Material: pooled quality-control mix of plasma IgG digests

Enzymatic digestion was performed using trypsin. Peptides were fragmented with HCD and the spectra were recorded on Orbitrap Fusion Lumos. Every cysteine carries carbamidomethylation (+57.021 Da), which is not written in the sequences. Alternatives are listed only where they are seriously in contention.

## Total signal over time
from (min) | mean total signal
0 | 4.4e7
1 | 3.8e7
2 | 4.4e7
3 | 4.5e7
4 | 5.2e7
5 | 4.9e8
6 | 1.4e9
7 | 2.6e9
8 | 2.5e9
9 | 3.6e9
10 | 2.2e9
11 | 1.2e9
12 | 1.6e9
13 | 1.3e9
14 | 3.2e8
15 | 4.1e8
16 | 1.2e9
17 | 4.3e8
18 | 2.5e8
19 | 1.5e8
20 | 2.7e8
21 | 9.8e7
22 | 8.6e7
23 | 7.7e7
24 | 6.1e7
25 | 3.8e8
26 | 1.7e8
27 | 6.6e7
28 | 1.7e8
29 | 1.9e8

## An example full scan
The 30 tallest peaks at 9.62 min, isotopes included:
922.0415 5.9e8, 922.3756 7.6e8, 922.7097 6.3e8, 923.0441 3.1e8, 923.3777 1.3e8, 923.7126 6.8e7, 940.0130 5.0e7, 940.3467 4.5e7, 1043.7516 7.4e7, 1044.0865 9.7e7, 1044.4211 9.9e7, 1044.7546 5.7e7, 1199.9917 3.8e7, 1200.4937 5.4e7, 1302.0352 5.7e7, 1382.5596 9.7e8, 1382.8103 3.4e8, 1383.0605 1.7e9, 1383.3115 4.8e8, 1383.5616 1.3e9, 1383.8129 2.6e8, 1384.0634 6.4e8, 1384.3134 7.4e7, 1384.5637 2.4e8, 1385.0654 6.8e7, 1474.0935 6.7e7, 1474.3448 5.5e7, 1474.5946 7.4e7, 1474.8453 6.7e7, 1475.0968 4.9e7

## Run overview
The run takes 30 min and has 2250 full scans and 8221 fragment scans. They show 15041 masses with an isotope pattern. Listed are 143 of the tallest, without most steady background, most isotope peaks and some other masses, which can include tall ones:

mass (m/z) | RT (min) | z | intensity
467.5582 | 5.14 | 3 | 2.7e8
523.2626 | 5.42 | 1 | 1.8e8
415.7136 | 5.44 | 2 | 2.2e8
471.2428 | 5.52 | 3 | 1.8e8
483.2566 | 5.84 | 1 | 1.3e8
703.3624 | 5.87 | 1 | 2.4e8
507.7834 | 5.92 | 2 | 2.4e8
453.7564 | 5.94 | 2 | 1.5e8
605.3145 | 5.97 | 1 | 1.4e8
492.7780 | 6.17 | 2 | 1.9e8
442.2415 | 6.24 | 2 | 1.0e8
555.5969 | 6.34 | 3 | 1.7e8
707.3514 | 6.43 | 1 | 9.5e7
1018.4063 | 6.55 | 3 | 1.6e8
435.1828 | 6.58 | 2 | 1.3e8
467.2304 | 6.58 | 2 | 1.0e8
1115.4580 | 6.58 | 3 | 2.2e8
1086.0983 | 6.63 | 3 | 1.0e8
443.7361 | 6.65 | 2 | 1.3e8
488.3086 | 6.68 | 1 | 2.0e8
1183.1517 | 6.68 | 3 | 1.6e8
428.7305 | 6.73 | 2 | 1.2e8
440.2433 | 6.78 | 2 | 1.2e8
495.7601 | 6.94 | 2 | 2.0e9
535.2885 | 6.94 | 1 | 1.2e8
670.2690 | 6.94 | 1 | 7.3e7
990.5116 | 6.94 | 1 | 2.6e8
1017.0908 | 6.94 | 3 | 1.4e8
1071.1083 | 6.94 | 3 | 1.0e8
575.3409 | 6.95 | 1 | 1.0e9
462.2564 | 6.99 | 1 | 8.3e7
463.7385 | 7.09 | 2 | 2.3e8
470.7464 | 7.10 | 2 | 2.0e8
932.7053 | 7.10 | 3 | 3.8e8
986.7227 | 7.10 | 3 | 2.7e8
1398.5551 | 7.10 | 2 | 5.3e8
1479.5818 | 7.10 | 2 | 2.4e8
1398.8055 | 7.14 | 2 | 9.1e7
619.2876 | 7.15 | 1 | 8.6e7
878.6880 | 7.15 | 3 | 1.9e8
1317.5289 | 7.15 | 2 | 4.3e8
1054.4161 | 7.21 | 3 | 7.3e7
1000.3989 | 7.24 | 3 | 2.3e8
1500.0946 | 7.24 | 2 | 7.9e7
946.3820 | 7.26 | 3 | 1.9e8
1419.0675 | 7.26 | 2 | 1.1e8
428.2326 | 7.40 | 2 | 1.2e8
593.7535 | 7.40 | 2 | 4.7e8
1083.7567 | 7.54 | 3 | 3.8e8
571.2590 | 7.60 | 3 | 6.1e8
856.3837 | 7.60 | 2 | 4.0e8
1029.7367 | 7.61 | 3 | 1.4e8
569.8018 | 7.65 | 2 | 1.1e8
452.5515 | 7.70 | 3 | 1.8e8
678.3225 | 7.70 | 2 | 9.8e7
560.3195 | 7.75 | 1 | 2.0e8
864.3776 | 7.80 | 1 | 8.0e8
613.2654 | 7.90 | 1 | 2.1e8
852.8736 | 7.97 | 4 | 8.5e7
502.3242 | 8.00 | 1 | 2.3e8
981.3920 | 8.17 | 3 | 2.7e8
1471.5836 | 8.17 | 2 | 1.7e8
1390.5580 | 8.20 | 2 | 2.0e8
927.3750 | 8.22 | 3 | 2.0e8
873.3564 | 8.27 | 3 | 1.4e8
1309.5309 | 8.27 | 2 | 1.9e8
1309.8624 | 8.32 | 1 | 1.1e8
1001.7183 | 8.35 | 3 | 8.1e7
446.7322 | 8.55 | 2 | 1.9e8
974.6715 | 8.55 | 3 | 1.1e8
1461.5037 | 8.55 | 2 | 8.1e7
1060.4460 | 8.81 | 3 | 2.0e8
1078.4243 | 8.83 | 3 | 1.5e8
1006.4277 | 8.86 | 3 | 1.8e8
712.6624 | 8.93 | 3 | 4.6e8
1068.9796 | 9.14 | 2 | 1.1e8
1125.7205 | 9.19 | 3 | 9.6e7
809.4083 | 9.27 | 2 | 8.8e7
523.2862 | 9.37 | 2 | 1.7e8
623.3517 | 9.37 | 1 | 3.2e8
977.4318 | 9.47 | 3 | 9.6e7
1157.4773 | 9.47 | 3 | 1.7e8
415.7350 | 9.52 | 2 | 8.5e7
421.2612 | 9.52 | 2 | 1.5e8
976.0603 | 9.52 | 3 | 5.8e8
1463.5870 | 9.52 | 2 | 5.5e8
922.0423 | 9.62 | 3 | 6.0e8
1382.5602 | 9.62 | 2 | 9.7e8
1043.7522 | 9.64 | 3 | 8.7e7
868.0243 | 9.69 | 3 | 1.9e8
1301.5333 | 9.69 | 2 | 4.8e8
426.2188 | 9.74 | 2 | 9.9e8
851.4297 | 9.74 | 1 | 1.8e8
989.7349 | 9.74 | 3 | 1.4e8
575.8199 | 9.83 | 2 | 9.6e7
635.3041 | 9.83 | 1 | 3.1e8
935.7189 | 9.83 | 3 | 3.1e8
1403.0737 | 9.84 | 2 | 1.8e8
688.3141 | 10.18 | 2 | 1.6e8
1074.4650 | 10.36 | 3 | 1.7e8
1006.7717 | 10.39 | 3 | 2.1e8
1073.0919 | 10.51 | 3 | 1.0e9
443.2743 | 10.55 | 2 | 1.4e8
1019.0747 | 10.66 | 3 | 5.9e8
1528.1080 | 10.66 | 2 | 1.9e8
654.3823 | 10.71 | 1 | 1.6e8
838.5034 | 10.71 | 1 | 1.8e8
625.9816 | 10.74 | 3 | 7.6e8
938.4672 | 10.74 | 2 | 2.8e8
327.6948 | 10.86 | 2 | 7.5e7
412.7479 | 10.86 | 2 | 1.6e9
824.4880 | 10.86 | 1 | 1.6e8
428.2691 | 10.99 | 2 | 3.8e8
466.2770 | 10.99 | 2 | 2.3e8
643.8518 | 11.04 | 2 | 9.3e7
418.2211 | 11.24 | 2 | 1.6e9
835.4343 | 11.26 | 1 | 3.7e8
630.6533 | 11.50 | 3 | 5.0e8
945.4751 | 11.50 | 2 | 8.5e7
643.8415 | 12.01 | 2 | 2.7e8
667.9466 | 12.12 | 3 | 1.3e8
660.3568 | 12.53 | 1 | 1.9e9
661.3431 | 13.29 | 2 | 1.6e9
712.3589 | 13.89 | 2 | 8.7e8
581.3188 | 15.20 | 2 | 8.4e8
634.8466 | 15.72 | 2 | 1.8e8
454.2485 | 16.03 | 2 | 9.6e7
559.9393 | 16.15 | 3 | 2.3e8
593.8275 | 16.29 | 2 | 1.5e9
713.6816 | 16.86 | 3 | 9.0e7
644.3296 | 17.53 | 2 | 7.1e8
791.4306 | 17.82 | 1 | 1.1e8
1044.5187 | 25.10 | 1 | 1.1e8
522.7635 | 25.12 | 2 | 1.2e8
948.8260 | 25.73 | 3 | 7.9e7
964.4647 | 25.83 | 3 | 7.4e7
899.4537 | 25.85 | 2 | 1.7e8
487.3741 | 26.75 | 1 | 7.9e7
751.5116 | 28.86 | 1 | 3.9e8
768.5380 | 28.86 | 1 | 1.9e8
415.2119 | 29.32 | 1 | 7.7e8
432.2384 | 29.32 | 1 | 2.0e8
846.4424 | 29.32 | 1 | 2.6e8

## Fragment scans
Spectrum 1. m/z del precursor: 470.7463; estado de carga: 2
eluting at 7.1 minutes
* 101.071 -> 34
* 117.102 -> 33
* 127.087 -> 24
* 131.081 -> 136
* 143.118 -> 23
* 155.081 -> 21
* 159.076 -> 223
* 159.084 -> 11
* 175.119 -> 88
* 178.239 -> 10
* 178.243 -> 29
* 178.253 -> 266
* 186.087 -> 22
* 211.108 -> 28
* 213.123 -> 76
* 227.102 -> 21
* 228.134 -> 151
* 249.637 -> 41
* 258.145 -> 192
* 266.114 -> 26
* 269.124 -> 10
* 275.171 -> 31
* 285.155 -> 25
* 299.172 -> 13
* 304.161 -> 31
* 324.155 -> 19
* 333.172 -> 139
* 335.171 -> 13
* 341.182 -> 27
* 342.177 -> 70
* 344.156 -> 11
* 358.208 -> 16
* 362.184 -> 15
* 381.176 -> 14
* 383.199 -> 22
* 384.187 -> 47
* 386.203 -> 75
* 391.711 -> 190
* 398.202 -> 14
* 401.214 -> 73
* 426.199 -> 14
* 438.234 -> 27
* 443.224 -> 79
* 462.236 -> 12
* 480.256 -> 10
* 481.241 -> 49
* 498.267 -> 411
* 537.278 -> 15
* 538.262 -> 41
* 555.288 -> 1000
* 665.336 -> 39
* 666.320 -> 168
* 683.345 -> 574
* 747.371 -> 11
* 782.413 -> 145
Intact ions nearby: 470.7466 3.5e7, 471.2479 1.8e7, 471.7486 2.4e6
Peak assignments: y1 +R = 175.119, y2 +E = 304.161, y3 +P = 401.214, y4 +P = 498.267, y4^2 = 249.637, y5 +G = 555.288, y6 +Q = 683.345, y6^2 = 342.177, y7 +V = 782.413, y7^2 = 391.711, b2 +SA = 159.076, b3 +V = 258.145, b4 +Q = 386.203, b5 +G = 443.224, y3-H2O = 383.199, y3-NH3 = 384.187, y4-H2O = 480.256, y4-NH3 = 481.241, y5-H2O = 537.278, y5-NH3 = 538.262, y6-H2O = 665.336, y6-NH3 = 666.320, y6-H2O^2 = 333.172, b5-NH3 = 426.199, a2 = 131.081, a4 = 358.208, precursor-NH3^2 = 462.236, GP-CO internal = 127.087, GP internal = 155.081, QG internal = 186.087, PE internal = 227.102, VQ internal = 228.134, VQG internal = 285.155, AVQ internal = 299.172, PPE internal = 324.155, GPPE internal = 381.176, imm(Q) = 101.071
First choice: SAVQGPPER (confident)

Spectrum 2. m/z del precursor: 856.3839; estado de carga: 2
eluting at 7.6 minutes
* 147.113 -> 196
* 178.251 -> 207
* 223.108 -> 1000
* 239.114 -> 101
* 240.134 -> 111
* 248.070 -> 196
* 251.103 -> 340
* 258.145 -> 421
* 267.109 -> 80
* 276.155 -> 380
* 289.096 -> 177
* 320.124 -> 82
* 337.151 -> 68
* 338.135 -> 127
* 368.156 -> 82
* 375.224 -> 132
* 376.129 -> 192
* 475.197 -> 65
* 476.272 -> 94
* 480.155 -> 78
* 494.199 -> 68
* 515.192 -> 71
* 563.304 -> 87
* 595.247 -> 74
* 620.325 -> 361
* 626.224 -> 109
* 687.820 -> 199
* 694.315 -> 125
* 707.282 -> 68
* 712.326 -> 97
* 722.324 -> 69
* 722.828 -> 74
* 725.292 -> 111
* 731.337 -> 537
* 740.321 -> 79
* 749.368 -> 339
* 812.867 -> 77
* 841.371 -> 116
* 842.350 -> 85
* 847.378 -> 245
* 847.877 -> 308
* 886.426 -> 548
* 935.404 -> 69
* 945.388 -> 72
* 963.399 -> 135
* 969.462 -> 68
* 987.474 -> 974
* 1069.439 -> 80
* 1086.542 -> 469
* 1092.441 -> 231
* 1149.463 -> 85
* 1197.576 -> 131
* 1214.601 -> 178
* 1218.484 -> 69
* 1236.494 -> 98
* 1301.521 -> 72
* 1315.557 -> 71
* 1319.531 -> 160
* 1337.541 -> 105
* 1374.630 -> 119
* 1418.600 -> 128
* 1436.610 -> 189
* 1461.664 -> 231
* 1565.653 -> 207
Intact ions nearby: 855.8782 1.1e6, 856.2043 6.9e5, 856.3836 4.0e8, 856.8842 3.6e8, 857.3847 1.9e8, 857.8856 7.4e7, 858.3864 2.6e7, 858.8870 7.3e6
Peak assignments: y1 +K = 147.113, y2 +E = 276.155, y3 +V = 375.224, y4 +T = 476.272, y5 +S = 563.304, y6 +G = 620.325, y7 +E = 749.368, y8 +H = 886.426, y9 +T = 987.474, y10 +V = 1086.542, y11 +Q = 1214.601, y12 +C = 1374.630, y12^2 = 687.820, y13 +S = 1461.664, y13^2 = 731.337, y14^2 +Y = 812.867, b2 +SY = 251.103, b3 +S = 338.135, b5 +CQ = 626.224, b6 +V = 725.292, b8 +TH = 963.399, b9 +E = 1092.441, b10 +G = 1149.463, b11 +S = 1236.494, b12 +T = 1337.541, b13 +V = 1436.610, b14 +E = 1565.653, y2-H2O = 258.145, y9-H2O = 969.462, y11-NH3 = 1197.576, y13-H2O^2 = 722.324, y13-NH3^2 = 722.828, b3-H2O = 320.124, b4-H2O = 480.155, b6-H2O = 707.282, b8-H2O = 945.388, b11-H2O = 1218.484, b12-H2O = 1319.531, b13-H2O = 1418.600, a2 = 223.108, a8 = 935.404, precursor-H2O^2 = 847.378, precursor-NH3^2 = 847.877, TH internal = 239.114, SC internal = 248.070, HE internal = 267.109, CQ internal = 289.096, THE internal = 368.156, SCQ internal = 376.129, SCQV internal = 475.197
First choice: SYSCQVTHEGSTVEK (confident)

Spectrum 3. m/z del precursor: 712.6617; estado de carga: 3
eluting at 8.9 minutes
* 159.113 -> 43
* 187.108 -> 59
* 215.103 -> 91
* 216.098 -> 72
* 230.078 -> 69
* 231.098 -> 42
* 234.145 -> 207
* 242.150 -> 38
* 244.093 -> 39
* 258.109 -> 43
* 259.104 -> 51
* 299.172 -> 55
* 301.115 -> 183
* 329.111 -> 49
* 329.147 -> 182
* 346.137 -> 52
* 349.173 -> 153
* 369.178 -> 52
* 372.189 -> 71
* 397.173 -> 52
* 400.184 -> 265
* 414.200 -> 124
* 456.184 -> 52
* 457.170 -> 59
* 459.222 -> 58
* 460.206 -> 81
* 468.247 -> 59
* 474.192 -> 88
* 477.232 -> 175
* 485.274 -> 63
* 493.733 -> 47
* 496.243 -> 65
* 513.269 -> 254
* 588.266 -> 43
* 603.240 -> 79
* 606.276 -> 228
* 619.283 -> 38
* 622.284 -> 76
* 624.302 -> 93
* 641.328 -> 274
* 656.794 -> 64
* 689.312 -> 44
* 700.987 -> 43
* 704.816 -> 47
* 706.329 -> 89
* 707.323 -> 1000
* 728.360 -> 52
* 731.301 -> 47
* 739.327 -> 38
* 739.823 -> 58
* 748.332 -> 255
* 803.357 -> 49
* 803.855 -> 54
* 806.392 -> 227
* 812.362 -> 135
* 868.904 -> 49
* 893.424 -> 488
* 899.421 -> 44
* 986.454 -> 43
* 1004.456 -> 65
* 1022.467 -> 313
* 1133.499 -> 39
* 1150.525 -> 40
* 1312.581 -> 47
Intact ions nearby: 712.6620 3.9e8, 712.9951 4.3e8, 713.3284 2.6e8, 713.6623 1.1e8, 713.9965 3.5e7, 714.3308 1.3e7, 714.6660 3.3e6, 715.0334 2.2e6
Peak assignments: y2 +SK = 234.145, y3 +D = 349.173, y4 +Q = 477.232, y5 +E = 606.276, y6 +T = 707.323, y7 +V = 806.392, y8 +S = 893.424, y9 +E = 1022.467, y10 +Q = 1150.525, y11^2 +S = 619.283, y13^2 +GN = 704.816, y14^2 +S = 748.332, y15^2 +Q = 812.362, y16^2 +L = 868.904, b2 +VD = 215.103, b3 +N = 329.147, b4 +A = 400.184, b5 +L = 513.269, b6 +Q = 641.328, b7 +S = 728.360, b9 +GN = 899.421, b10 +S = 986.454, y4-H2O = 459.222, y4-NH3 = 460.206, y5-H2O = 588.266, y6-H2O = 689.312, y9-H2O = 1004.456, y10-NH3 = 1133.499, y14-H2O^2 = 739.327, y14-NH3^2 = 739.823, y15-H2O^2 = 803.357, y15-NH3^2 = 803.855, b5-NH3 = 496.243, b6-NH3 = 624.302, b13-H2O = 1312.581, a2 = 187.108, a4 = 372.189, a5 = 485.274, QS internal = 216.098, DN internal = 230.078, TE internal = 231.098, LQ internal = 242.150, QD internal = 244.093, QE internal = 258.109, SGN internal = 259.104, NAL internal = 299.172, DNA internal = 301.115, SGNS internal = 346.137, DNAL internal = 414.200
First choice: VDNALQSGNSQESVTEQDSK (confident)

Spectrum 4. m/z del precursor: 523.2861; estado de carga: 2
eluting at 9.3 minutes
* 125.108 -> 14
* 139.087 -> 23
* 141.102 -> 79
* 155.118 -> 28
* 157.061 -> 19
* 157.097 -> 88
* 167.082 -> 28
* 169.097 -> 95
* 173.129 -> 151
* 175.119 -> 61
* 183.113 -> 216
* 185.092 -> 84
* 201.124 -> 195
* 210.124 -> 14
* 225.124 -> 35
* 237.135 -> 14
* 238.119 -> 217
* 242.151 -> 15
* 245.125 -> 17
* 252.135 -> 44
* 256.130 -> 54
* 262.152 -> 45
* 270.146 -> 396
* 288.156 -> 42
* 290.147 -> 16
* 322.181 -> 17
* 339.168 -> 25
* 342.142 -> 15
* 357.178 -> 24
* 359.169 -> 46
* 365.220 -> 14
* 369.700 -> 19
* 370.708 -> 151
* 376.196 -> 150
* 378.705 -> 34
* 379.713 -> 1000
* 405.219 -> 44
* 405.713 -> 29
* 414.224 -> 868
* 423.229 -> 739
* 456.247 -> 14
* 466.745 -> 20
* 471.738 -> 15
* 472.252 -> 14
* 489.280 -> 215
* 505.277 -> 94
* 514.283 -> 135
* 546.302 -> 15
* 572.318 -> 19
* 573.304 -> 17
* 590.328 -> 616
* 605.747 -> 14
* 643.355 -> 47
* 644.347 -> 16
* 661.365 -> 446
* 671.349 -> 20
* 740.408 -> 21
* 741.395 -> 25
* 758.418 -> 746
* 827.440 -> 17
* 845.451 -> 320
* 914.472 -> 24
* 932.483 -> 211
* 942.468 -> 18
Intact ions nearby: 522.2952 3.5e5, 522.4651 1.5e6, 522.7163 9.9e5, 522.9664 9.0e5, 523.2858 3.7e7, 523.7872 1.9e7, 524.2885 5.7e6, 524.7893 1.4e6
Peak assignments: y1 +R = 175.119, y2 +S = 262.152, y3 +N = 376.196, y4 +L = 489.280, y5 +T = 590.328, y6 +A = 661.365, y7 +P = 758.418, y7^2 = 379.713, y8 +S = 845.451, y8^2 = 423.229, y9 +S = 932.483, y9^2 = 466.745, b2 +LS = 201.124, b3 +S = 288.156, b5 +PA = 456.247, y2-NH3 = 245.125, y3-NH3 = 359.169, y4-NH3 = 472.252, y5-H2O = 572.318, y5-NH3 = 573.304, y6-H2O = 643.355, y6-H2O^2 = 322.181, y7-H2O = 740.408, y7-NH3 = 741.395, y7-H2O^2 = 370.708, y8-H2O = 827.440, y8-H2O^2 = 414.224, y9-H2O = 914.472, b2-H2O = 183.113, b3-H2O = 270.146, a2 = 173.129, precursor-H2O^2 = 514.283, PA-CO internal = 141.102, SP-CO internal = 157.097, SP-H2O internal = 167.082, PA internal = 169.097, SP internal = 185.092, SPA-H2O internal = 238.119, SPA internal = 256.130, SPAT internal = 357.178
First choice: LSSPATLNSR (confident)

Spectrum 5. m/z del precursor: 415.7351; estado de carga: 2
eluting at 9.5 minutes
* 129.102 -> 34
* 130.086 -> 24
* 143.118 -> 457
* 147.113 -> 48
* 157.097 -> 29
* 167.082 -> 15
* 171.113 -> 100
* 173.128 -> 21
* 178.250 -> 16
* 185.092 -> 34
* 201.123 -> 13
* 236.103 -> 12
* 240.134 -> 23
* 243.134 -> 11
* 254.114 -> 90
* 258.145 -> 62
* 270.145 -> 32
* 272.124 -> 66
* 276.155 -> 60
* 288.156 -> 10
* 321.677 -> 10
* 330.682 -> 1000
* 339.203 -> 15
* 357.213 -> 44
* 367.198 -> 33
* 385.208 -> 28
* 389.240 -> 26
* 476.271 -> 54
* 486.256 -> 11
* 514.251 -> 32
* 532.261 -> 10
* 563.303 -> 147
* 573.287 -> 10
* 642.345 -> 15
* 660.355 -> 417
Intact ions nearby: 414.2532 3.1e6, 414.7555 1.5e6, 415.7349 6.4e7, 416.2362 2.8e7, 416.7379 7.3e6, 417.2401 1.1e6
Peak assignments: y1 +K = 147.113, y2 +E = 276.155, y3 +I = 389.240, y4 +S = 476.271, y5 +S = 563.303, y6 +P = 660.355, y6^2 = 330.682, b2 +GL = 171.113, y1-H2O = 129.102, y1-NH3 = 130.086, y2-H2O = 258.145, y6-H2O = 642.345, y6-H2O^2 = 321.677, a2 = 143.118, PS-CO internal = 157.097, PS-H2O internal = 167.082, SI-CO internal = 173.128, PS internal = 185.092, SI internal = 201.123, IE internal = 243.134, PSS-H2O internal = 254.114, SSI-H2O internal = 270.145, PSS internal = 272.124, SSI internal = 288.156, LPSS internal = 385.208, PSSIE internal = 514.251
First choice: GLPSSIEK (confident)

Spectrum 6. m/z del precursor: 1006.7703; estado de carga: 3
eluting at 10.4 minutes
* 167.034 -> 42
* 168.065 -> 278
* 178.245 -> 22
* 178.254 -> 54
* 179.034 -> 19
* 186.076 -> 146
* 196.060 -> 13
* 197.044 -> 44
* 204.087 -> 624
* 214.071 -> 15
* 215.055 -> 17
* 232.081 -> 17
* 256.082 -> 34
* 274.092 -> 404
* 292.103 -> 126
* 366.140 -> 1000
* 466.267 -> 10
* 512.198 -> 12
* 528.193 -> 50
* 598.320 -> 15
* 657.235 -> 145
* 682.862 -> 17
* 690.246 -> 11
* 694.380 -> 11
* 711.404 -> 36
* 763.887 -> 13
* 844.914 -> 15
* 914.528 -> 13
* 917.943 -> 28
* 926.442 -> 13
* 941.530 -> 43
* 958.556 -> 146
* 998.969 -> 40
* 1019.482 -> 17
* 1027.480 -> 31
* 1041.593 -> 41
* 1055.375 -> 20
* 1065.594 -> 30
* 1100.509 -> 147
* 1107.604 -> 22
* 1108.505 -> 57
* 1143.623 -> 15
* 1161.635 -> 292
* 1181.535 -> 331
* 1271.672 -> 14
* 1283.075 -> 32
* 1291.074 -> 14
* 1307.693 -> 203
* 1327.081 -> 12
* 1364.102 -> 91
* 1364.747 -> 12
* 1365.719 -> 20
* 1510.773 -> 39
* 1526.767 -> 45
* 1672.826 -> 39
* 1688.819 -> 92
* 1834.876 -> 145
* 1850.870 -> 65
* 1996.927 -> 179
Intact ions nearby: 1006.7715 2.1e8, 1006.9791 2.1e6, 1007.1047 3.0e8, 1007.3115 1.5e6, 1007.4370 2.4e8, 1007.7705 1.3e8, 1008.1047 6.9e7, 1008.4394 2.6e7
Peak assignments: b6 = 598.320, b7 +I = 711.404, b5-H2O = 466.267, b7-NH3 = 694.380, HexNAc-2H2O oxonium = 168.065, HexNAc-H2O oxonium = 186.076, HexNAc oxonium = 204.087, NeuAc-H2O oxonium = 274.092, NeuAc oxonium = 292.103, HexHexNAc oxonium = 366.140, HexHexNAcFuc oxonium = 512.198, Hex2HexNAc oxonium = 528.193, HexHexNAcNeuAc oxonium = 657.235, Y2^2 = 682.862, Y3^2 = 763.887, Y4^2 = 844.914, Y0 = 958.556, Y1 = 1161.635, Y1+Fuc = 1307.693, Y2+Fuc = 1510.773, Y3 = 1526.767, Y4 = 1688.819, Y5 = 1850.870
First choice: TPLTAN[+2059.7349]ITK (fairly confident)

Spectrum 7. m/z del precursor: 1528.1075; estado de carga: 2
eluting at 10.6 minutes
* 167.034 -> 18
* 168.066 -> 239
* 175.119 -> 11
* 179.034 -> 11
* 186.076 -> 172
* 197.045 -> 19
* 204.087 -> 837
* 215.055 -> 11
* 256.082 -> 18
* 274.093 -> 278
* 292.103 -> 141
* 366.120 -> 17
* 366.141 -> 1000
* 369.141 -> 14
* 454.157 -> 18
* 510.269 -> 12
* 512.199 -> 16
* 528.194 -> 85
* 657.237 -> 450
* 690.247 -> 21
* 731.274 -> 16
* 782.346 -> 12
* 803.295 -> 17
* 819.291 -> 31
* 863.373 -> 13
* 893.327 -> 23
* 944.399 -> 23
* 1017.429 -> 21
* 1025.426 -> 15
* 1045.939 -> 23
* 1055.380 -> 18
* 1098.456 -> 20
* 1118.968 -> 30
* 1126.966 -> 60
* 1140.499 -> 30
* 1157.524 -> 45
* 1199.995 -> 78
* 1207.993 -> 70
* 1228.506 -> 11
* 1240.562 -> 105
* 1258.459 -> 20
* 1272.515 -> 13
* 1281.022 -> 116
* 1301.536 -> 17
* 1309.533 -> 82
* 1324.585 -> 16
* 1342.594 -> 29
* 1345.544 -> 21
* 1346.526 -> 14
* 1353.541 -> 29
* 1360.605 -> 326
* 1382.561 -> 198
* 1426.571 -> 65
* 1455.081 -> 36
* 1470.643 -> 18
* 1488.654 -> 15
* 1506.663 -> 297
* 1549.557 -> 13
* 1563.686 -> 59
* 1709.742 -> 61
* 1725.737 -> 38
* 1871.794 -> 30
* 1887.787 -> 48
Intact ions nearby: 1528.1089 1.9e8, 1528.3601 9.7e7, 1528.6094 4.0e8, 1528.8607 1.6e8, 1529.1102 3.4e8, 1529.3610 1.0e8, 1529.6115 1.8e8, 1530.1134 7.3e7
Peak assignments: y1 +R = 175.119, y4 +STF = 510.269, b3-H2O = 369.141, HexNAc-2H2O oxonium = 168.066, HexNAc-H2O oxonium = 186.076, HexNAc oxonium = 204.087, NeuAc-H2O oxonium = 274.093, NeuAc oxonium = 292.103, HexHexNAc oxonium = 366.141, HexHexNAcFuc oxonium = 512.199, Hex2HexNAc oxonium = 528.194, HexHexNAcNeuAc oxonium = 657.237, Y2^2 = 782.346, Y3^2 = 863.373, Y4^2 = 944.399, Y5^2 = 1025.426, Y0 = 1157.524, Y1 = 1360.605, Y1+Fuc = 1506.663, Y2 = 1563.686, Y2+Fuc = 1709.742, Y3 = 1725.737, Y4 = 1887.787
First choice: EEQFN[+1897.6821]STFR (fairly confident)

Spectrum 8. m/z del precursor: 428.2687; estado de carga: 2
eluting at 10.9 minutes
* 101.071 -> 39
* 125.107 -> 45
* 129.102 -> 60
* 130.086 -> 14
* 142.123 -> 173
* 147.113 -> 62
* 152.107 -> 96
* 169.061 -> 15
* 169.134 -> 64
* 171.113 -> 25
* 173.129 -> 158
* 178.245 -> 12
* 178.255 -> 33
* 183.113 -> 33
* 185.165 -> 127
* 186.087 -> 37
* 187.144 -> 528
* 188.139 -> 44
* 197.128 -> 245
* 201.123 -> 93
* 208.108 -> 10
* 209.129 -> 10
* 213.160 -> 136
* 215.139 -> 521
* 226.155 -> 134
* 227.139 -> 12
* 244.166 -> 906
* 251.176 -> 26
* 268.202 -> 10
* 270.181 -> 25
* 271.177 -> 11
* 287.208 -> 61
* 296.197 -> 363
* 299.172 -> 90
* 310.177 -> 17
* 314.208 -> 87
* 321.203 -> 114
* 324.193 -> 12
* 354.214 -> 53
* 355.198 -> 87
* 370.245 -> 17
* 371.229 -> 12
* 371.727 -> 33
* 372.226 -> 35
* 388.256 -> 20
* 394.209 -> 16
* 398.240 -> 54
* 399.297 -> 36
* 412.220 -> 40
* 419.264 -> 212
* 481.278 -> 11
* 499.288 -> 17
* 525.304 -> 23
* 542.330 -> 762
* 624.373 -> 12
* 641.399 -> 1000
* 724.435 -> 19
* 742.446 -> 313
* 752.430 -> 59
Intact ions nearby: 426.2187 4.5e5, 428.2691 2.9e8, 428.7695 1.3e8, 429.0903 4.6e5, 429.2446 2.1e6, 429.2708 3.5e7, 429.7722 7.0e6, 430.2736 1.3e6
Peak assignments: y1 +K = 147.113, y2 +P = 244.166, b2 +QG = 186.087, b3 +L = 299.172, b5 +TV = 499.288, y1-H2O = 129.102, y1-NH3 = 130.086, y2-H2O = 226.155, y2-NH3 = 227.139, y5-H2O^2 = 270.181, b2-NH3 = 169.061, b5-H2O = 481.278, a1 = 101.071, a3 = 271.177, precursor-H2O^2 = 419.264
First choice: QGLTVLPK (leaning)

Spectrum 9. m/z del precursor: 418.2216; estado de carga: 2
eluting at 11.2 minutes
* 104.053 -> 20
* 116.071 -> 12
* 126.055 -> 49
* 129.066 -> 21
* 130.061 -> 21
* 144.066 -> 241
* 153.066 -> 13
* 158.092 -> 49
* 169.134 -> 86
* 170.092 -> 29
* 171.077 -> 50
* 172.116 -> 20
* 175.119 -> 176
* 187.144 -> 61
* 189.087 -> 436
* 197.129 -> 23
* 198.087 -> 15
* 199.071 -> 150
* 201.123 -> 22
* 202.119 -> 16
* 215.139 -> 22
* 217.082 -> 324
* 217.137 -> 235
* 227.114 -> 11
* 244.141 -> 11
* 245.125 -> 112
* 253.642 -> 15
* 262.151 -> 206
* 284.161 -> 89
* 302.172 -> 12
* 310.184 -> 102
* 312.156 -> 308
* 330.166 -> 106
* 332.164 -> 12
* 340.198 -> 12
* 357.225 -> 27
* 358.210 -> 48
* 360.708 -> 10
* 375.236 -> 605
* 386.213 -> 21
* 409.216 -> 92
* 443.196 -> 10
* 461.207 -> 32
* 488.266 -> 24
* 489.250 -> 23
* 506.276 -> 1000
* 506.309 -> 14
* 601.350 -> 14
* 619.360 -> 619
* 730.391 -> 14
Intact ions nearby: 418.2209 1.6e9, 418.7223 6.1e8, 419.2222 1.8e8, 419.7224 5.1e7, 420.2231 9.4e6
Peak assignments: y1 +R = 175.119, y2 +S = 262.151, y3 +I = 375.236, y4 +M = 506.276, y4^2 = 253.642, y5 +L = 619.360, y5^2 = 310.184, y6^2 +T = 360.708, b2 +DT = 217.082, b3 +L = 330.166, b4 +M = 461.207, y1-NH3 = 158.092, y2-H2O = 244.141, y2-NH3 = 245.125, y3-H2O = 357.225, y3-NH3 = 358.210, y4-H2O = 488.266, y4-NH3 = 489.250, y5-H2O = 601.350, b2-H2O = 199.071, b3-H2O = 312.156, b4-H2O = 443.196, a2 = 189.087, a3 = 302.172, precursor-H2O^2 = 409.216, TL-CO internal = 187.144, TL-H2O internal = 197.129, IS internal = 201.123, TL internal = 215.139, MIS internal = 332.164, imm(M) = 104.053
First choice: DTLMISR (confident)

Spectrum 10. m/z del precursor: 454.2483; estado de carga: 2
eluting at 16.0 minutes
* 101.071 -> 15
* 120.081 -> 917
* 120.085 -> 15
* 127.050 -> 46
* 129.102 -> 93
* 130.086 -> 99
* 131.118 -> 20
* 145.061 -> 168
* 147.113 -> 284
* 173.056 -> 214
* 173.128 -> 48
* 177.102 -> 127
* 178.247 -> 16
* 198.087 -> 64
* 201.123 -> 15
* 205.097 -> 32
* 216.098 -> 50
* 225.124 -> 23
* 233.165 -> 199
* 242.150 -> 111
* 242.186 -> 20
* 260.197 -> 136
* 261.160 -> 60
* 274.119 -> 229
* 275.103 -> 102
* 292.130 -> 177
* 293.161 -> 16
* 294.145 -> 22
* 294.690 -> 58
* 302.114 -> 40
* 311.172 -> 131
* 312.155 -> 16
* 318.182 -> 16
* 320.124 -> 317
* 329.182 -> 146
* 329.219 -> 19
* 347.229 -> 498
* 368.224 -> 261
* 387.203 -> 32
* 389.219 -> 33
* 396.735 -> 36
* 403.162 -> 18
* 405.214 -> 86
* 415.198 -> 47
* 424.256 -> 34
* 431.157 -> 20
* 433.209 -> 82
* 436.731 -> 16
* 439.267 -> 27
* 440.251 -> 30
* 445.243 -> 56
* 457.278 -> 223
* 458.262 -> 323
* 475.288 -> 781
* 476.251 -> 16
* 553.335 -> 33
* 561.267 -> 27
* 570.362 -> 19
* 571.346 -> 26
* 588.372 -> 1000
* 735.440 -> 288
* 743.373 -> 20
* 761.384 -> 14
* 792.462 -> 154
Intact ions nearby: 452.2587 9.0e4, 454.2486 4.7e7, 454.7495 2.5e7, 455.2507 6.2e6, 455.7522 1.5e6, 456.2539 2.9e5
Peak assignments: y1 +K = 147.113, y2 +L = 260.197, y3 +S = 347.229, y4 +Q = 475.288, y5 +I = 588.372, y5^2 = 294.690, y6 +F = 735.440, y6^2 = 368.224, y7 +G = 792.462, y7^2 = 396.735, b2 +N[+0.9840]G = 173.056, b3 +F = 320.124, b4 +I = 433.209, b5 +Q = 561.267, b7 +SL = 761.384, y1-H2O = 129.102, y1-NH3 = 130.086, y2-H2O = 242.186, y3-H2O = 329.219, y4-H2O = 457.278, y4-NH3 = 458.262, y5-H2O = 570.362, y5-NH3 = 571.346, b3-H2O = 302.114, b4-H2O = 415.198, b7-H2O = 743.373, a2 = 145.061, a3 = 292.130, a4 = 405.214, precursor-H2O^2 = 445.243, SL-CO internal = 173.128, GF-CO internal = 177.102, QS-H2O internal = 198.087, SL internal = 201.123, GF internal = 205.097, QS internal = 216.098, FI-CO internal = 233.165, IQ internal = 242.150, FI internal = 261.160, IQS-H2O internal = 311.172, GFI internal = 318.182, IQS internal = 329.182, FIQ internal = 389.219, FIQS internal = 476.251, imm(Q) = 101.071, imm(F) = 120.081
First choice: N[+0.9840]GFIQSLK (confident)

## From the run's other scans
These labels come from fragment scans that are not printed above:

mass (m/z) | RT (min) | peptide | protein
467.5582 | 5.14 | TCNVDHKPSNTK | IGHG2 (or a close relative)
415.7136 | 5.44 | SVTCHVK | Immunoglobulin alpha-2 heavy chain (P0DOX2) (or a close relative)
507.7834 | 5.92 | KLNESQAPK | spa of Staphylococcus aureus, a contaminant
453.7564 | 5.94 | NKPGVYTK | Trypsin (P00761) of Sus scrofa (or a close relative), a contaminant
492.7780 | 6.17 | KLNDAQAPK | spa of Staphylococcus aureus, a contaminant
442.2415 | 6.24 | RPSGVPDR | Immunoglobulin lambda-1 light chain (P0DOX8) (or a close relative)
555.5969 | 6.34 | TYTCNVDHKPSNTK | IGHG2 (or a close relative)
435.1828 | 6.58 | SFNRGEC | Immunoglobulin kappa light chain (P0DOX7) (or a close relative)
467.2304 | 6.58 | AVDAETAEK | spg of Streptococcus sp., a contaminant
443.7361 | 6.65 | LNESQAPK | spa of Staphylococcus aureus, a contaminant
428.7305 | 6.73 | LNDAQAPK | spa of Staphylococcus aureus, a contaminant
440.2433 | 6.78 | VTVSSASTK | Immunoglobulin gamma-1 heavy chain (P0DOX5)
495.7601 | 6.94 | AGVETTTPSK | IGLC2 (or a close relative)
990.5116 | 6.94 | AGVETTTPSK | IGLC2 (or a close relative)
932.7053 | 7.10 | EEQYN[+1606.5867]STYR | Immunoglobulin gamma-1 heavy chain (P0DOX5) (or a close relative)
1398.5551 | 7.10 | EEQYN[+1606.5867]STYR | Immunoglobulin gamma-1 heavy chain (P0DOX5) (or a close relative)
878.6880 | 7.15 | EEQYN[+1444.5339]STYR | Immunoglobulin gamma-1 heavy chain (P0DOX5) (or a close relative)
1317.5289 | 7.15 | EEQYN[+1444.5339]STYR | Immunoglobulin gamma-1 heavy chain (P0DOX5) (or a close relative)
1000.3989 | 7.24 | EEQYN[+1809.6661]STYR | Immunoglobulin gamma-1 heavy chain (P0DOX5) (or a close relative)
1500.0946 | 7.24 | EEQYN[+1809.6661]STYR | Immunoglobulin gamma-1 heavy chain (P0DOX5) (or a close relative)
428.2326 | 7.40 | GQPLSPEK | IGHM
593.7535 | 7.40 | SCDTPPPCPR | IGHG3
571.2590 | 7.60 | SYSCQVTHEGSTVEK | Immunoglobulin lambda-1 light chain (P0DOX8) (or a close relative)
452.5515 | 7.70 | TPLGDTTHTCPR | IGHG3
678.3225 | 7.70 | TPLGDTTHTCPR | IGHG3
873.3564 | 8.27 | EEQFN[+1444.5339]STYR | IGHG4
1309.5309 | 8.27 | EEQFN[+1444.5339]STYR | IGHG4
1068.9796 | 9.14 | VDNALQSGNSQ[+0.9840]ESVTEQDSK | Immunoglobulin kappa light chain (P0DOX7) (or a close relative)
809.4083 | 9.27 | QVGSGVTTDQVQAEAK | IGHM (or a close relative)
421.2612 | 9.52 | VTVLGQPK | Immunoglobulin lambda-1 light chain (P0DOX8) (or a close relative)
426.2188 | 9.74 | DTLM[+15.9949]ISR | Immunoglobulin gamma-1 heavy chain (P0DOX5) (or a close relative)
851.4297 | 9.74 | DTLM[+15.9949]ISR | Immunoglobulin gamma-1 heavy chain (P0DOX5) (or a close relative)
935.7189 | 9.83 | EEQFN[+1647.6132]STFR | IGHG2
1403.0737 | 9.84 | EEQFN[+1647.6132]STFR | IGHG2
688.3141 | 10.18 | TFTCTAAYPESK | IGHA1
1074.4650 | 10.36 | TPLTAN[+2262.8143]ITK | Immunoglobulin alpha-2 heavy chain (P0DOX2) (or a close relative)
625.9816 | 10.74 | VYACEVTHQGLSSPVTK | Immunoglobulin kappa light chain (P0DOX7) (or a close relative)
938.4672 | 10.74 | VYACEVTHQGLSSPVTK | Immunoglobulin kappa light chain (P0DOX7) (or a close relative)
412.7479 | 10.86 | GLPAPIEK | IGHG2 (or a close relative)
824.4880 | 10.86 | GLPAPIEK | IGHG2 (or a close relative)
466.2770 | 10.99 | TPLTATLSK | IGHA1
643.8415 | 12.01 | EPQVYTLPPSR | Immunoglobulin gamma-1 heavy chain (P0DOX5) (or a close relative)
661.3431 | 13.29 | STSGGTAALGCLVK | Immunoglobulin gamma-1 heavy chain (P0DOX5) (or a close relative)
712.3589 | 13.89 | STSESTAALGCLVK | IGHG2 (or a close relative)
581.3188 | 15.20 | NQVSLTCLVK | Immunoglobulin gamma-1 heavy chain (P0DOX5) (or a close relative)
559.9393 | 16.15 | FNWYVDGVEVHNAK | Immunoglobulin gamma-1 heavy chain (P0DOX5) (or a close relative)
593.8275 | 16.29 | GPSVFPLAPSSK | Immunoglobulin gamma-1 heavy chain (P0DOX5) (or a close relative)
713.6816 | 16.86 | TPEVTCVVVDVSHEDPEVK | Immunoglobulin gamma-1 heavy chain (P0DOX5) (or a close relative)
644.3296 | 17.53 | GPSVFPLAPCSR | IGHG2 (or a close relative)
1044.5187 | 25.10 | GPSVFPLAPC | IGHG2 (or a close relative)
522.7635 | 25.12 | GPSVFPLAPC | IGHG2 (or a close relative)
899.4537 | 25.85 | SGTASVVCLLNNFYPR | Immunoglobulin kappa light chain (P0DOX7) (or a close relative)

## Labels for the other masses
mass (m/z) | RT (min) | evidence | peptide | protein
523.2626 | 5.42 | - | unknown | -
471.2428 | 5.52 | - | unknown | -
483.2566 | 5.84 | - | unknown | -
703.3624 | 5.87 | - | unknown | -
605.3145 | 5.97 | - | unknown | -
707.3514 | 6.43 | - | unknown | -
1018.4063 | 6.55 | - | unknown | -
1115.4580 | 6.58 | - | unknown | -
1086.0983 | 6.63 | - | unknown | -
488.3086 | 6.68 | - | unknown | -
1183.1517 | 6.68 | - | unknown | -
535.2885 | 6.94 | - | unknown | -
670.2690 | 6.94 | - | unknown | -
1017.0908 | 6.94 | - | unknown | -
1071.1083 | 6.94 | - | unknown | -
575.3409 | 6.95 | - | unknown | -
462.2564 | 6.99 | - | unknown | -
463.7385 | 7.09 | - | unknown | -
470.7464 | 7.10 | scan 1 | SAVQGPPER | IGHA1 (or a close relative)
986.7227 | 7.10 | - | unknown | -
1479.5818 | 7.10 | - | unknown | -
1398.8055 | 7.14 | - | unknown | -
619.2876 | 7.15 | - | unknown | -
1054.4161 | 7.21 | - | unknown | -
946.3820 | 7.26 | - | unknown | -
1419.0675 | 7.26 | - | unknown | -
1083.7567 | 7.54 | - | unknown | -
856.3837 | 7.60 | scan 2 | SYSCQVTHEGSTVEK | Immunoglobulin lambda-1 light chain (P0DOX8) (or a close relative)
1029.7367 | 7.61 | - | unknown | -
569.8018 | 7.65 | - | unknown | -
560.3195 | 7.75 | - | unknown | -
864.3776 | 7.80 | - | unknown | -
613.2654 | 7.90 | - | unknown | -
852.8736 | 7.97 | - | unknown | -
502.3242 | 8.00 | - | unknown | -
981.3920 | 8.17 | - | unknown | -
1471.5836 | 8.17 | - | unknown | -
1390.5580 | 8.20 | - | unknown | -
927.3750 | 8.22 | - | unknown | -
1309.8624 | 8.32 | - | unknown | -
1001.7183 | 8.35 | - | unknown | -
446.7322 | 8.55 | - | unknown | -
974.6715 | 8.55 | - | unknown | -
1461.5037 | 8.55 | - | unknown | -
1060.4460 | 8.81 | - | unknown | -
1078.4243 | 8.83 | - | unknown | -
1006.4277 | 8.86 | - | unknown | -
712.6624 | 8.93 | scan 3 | VDNALQSGNSQESVTEQDSK | Immunoglobulin kappa light chain (P0DOX7) (or a close relative)
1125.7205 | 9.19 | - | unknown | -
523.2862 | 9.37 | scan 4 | LSSPATLNSR | Trypsin (P00761) of Sus scrofa, a contaminant
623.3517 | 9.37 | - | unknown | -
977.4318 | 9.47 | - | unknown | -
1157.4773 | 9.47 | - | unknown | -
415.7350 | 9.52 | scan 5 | GLPSSIEK | IGHG4
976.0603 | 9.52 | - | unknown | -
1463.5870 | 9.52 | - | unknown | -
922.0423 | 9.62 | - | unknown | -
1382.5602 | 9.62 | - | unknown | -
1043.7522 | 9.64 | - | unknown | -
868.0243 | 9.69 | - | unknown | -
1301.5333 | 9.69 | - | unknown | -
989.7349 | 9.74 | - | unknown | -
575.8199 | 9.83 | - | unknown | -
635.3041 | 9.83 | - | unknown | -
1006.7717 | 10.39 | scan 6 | TPLTAN[+2059.7349]ITK | Immunoglobulin alpha-2 heavy chain (P0DOX2) (or a close relative)
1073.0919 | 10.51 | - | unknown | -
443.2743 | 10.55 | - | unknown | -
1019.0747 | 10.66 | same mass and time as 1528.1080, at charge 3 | EEQFN[+1897.6821]STFR | IGHG2
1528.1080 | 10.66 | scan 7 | EEQFN[+1897.6821]STFR | IGHG2
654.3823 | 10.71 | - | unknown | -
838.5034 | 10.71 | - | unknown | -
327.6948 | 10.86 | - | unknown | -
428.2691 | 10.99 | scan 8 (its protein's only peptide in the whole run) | QGLTVLPK (uncertain) | NUP153, if the peptide is right (rests on one peptide)
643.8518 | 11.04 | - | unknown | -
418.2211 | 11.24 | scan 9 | DTLMISR | Immunoglobulin gamma-1 heavy chain (P0DOX5) (or a close relative)
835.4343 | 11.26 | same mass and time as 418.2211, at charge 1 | DTLMISR | Immunoglobulin gamma-1 heavy chain (P0DOX5) (or a close relative)
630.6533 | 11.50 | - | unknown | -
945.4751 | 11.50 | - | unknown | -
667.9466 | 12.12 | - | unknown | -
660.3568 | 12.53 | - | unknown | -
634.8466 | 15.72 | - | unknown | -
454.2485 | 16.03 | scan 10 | N[+0.9840]GFIQSLK | spa of Staphylococcus aureus, a contaminant
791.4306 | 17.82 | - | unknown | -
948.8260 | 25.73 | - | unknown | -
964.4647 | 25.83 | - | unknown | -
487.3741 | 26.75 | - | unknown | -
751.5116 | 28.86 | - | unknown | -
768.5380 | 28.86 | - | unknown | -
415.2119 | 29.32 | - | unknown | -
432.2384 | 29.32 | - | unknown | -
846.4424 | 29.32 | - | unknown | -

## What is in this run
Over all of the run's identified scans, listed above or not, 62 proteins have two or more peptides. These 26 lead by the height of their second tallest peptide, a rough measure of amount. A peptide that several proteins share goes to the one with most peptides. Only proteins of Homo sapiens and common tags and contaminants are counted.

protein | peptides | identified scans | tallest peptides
Immunoglobulin gamma-1 heavy chain (P0DOX5) | 66 | 182 | 1.7e9 1.6e9 1.6e9
Immunoglobulin heavy constant gamma 2 (IGHG2, P01859) | 29 | 118 | 1.6e9 9.7e8 8.7e8
Immunoglobulin kappa light chain (P0DOX7) | 33 | 78 | 1.1e9 7.6e8 3.1e8
Immunoglobulin lambda-1 light chain (P0DOX8) (or a close relative) | 16 | 49 | 6.1e8 3.2e8 1.5e8
Immunoglobulin alpha-2 heavy chain (P0DOX2) | 21 | 61 | 2.2e8 2.1e8 5.8e7
Immunoglobulin heavy constant alpha 1 (IGHA1, P01876) | 10 | 37 | 2.3e8 2.0e8 1.6e8
Immunoglobulin heavy constant gamma 3 (IGHG3, P01860) | 6 | 21 | 4.7e8 2.0e8 1.8e8
Immunoglobulin G-binding protein A (spa, P38507, Staphylococcus aureus), a common contaminant | 20 | 44 | 2.4e8 1.9e8 1.3e8
Trypsin (P00761, Sus scrofa), a common contaminant | 10 | 32 | 2.6e8 1.7e8 1.5e8
Immunoglobulin heavy constant mu (IGHM, P01871) | 21 | 110 | 1.6e8 1.2e8 8.8e7
Immunoglobulin G-binding protein G (spg, P06654, Streptococcus sp.), a common contaminant | 6 | 8 | 1.1e8 1.0e8 1.1e7
Immunoglobulin heavy constant gamma 4 (IGHG4, P01861) | 4 | 20 | 1.9e8 8.5e7 5.6e6
Immunoglobulin lambda constant 2 (IGLC2, P0DOY2) (or a close relative) | 2 | 23 | 2.0e9 4.3e7
Immunoglobulin kappa variable 3-20 (IGKV3-20, P01619) | 8 | 17 | 3.9e7 3.7e7 8.3e6
Immunoglobulin kappa variable 1-27 (IGKV1-27, A0A075B6S5) (or a close relative) | 6 | 10 | 4.1e7 3.4e7 2.9e7
Immunoglobulin kappa variable 3D-11 (IGKV3D-11, A0A0A0MRZ8) (or a close relative) | 3 | 7 | 4.2e7 2.1e7 6.0e5
Immunoglobulin J chain (JCHAIN, P01591) | 6 | 18 | 5.3e7 1.8e7 1.3e7
Immunoglobulin heavy variable 3-23 (IGHV3-23, P01764) (or a close relative) | 3 | 7 | 2.7e7 1.4e7 4.9e6
Immunoglobulin heavy variable 3-7 (IGHV3-7, P01780) | 5 | 10 | 2.6e7 1.2e7 8.1e6
Complement C1q subcomponent subunit A (C1QA, P02745) | 2 | 3 | 1.6e7 1.2e7
Immunoglobulin lambda variable 1-51 (IGLV1-51, P01701) | 3 | 5 | 4.0e7 1.1e7 4.3e6
Immunoglobulin lambda variable 3-27 (IGLV3-27, P01718) (or a close relative) | 2 | 5 | 9.9e7 1.0e7
Albumin (ALB, P02768) | 19 | 35 | 1.0e7 9.9e6 9.1e6
Fibronectin (FN1, P02751) | 43 | 80 | 1.1e7 9.0e6 8.9e6
Complement C1q subcomponent subunit C (C1QC, P02747) | 6 | 10 | 2.0e7 8.8e6 6.8e6
Immunoglobulin kappa variable 3D-15 (IGKV3D-15, A0A087WSY6) | 3 | 7 | 1.5e7 8.8e6 4.6e6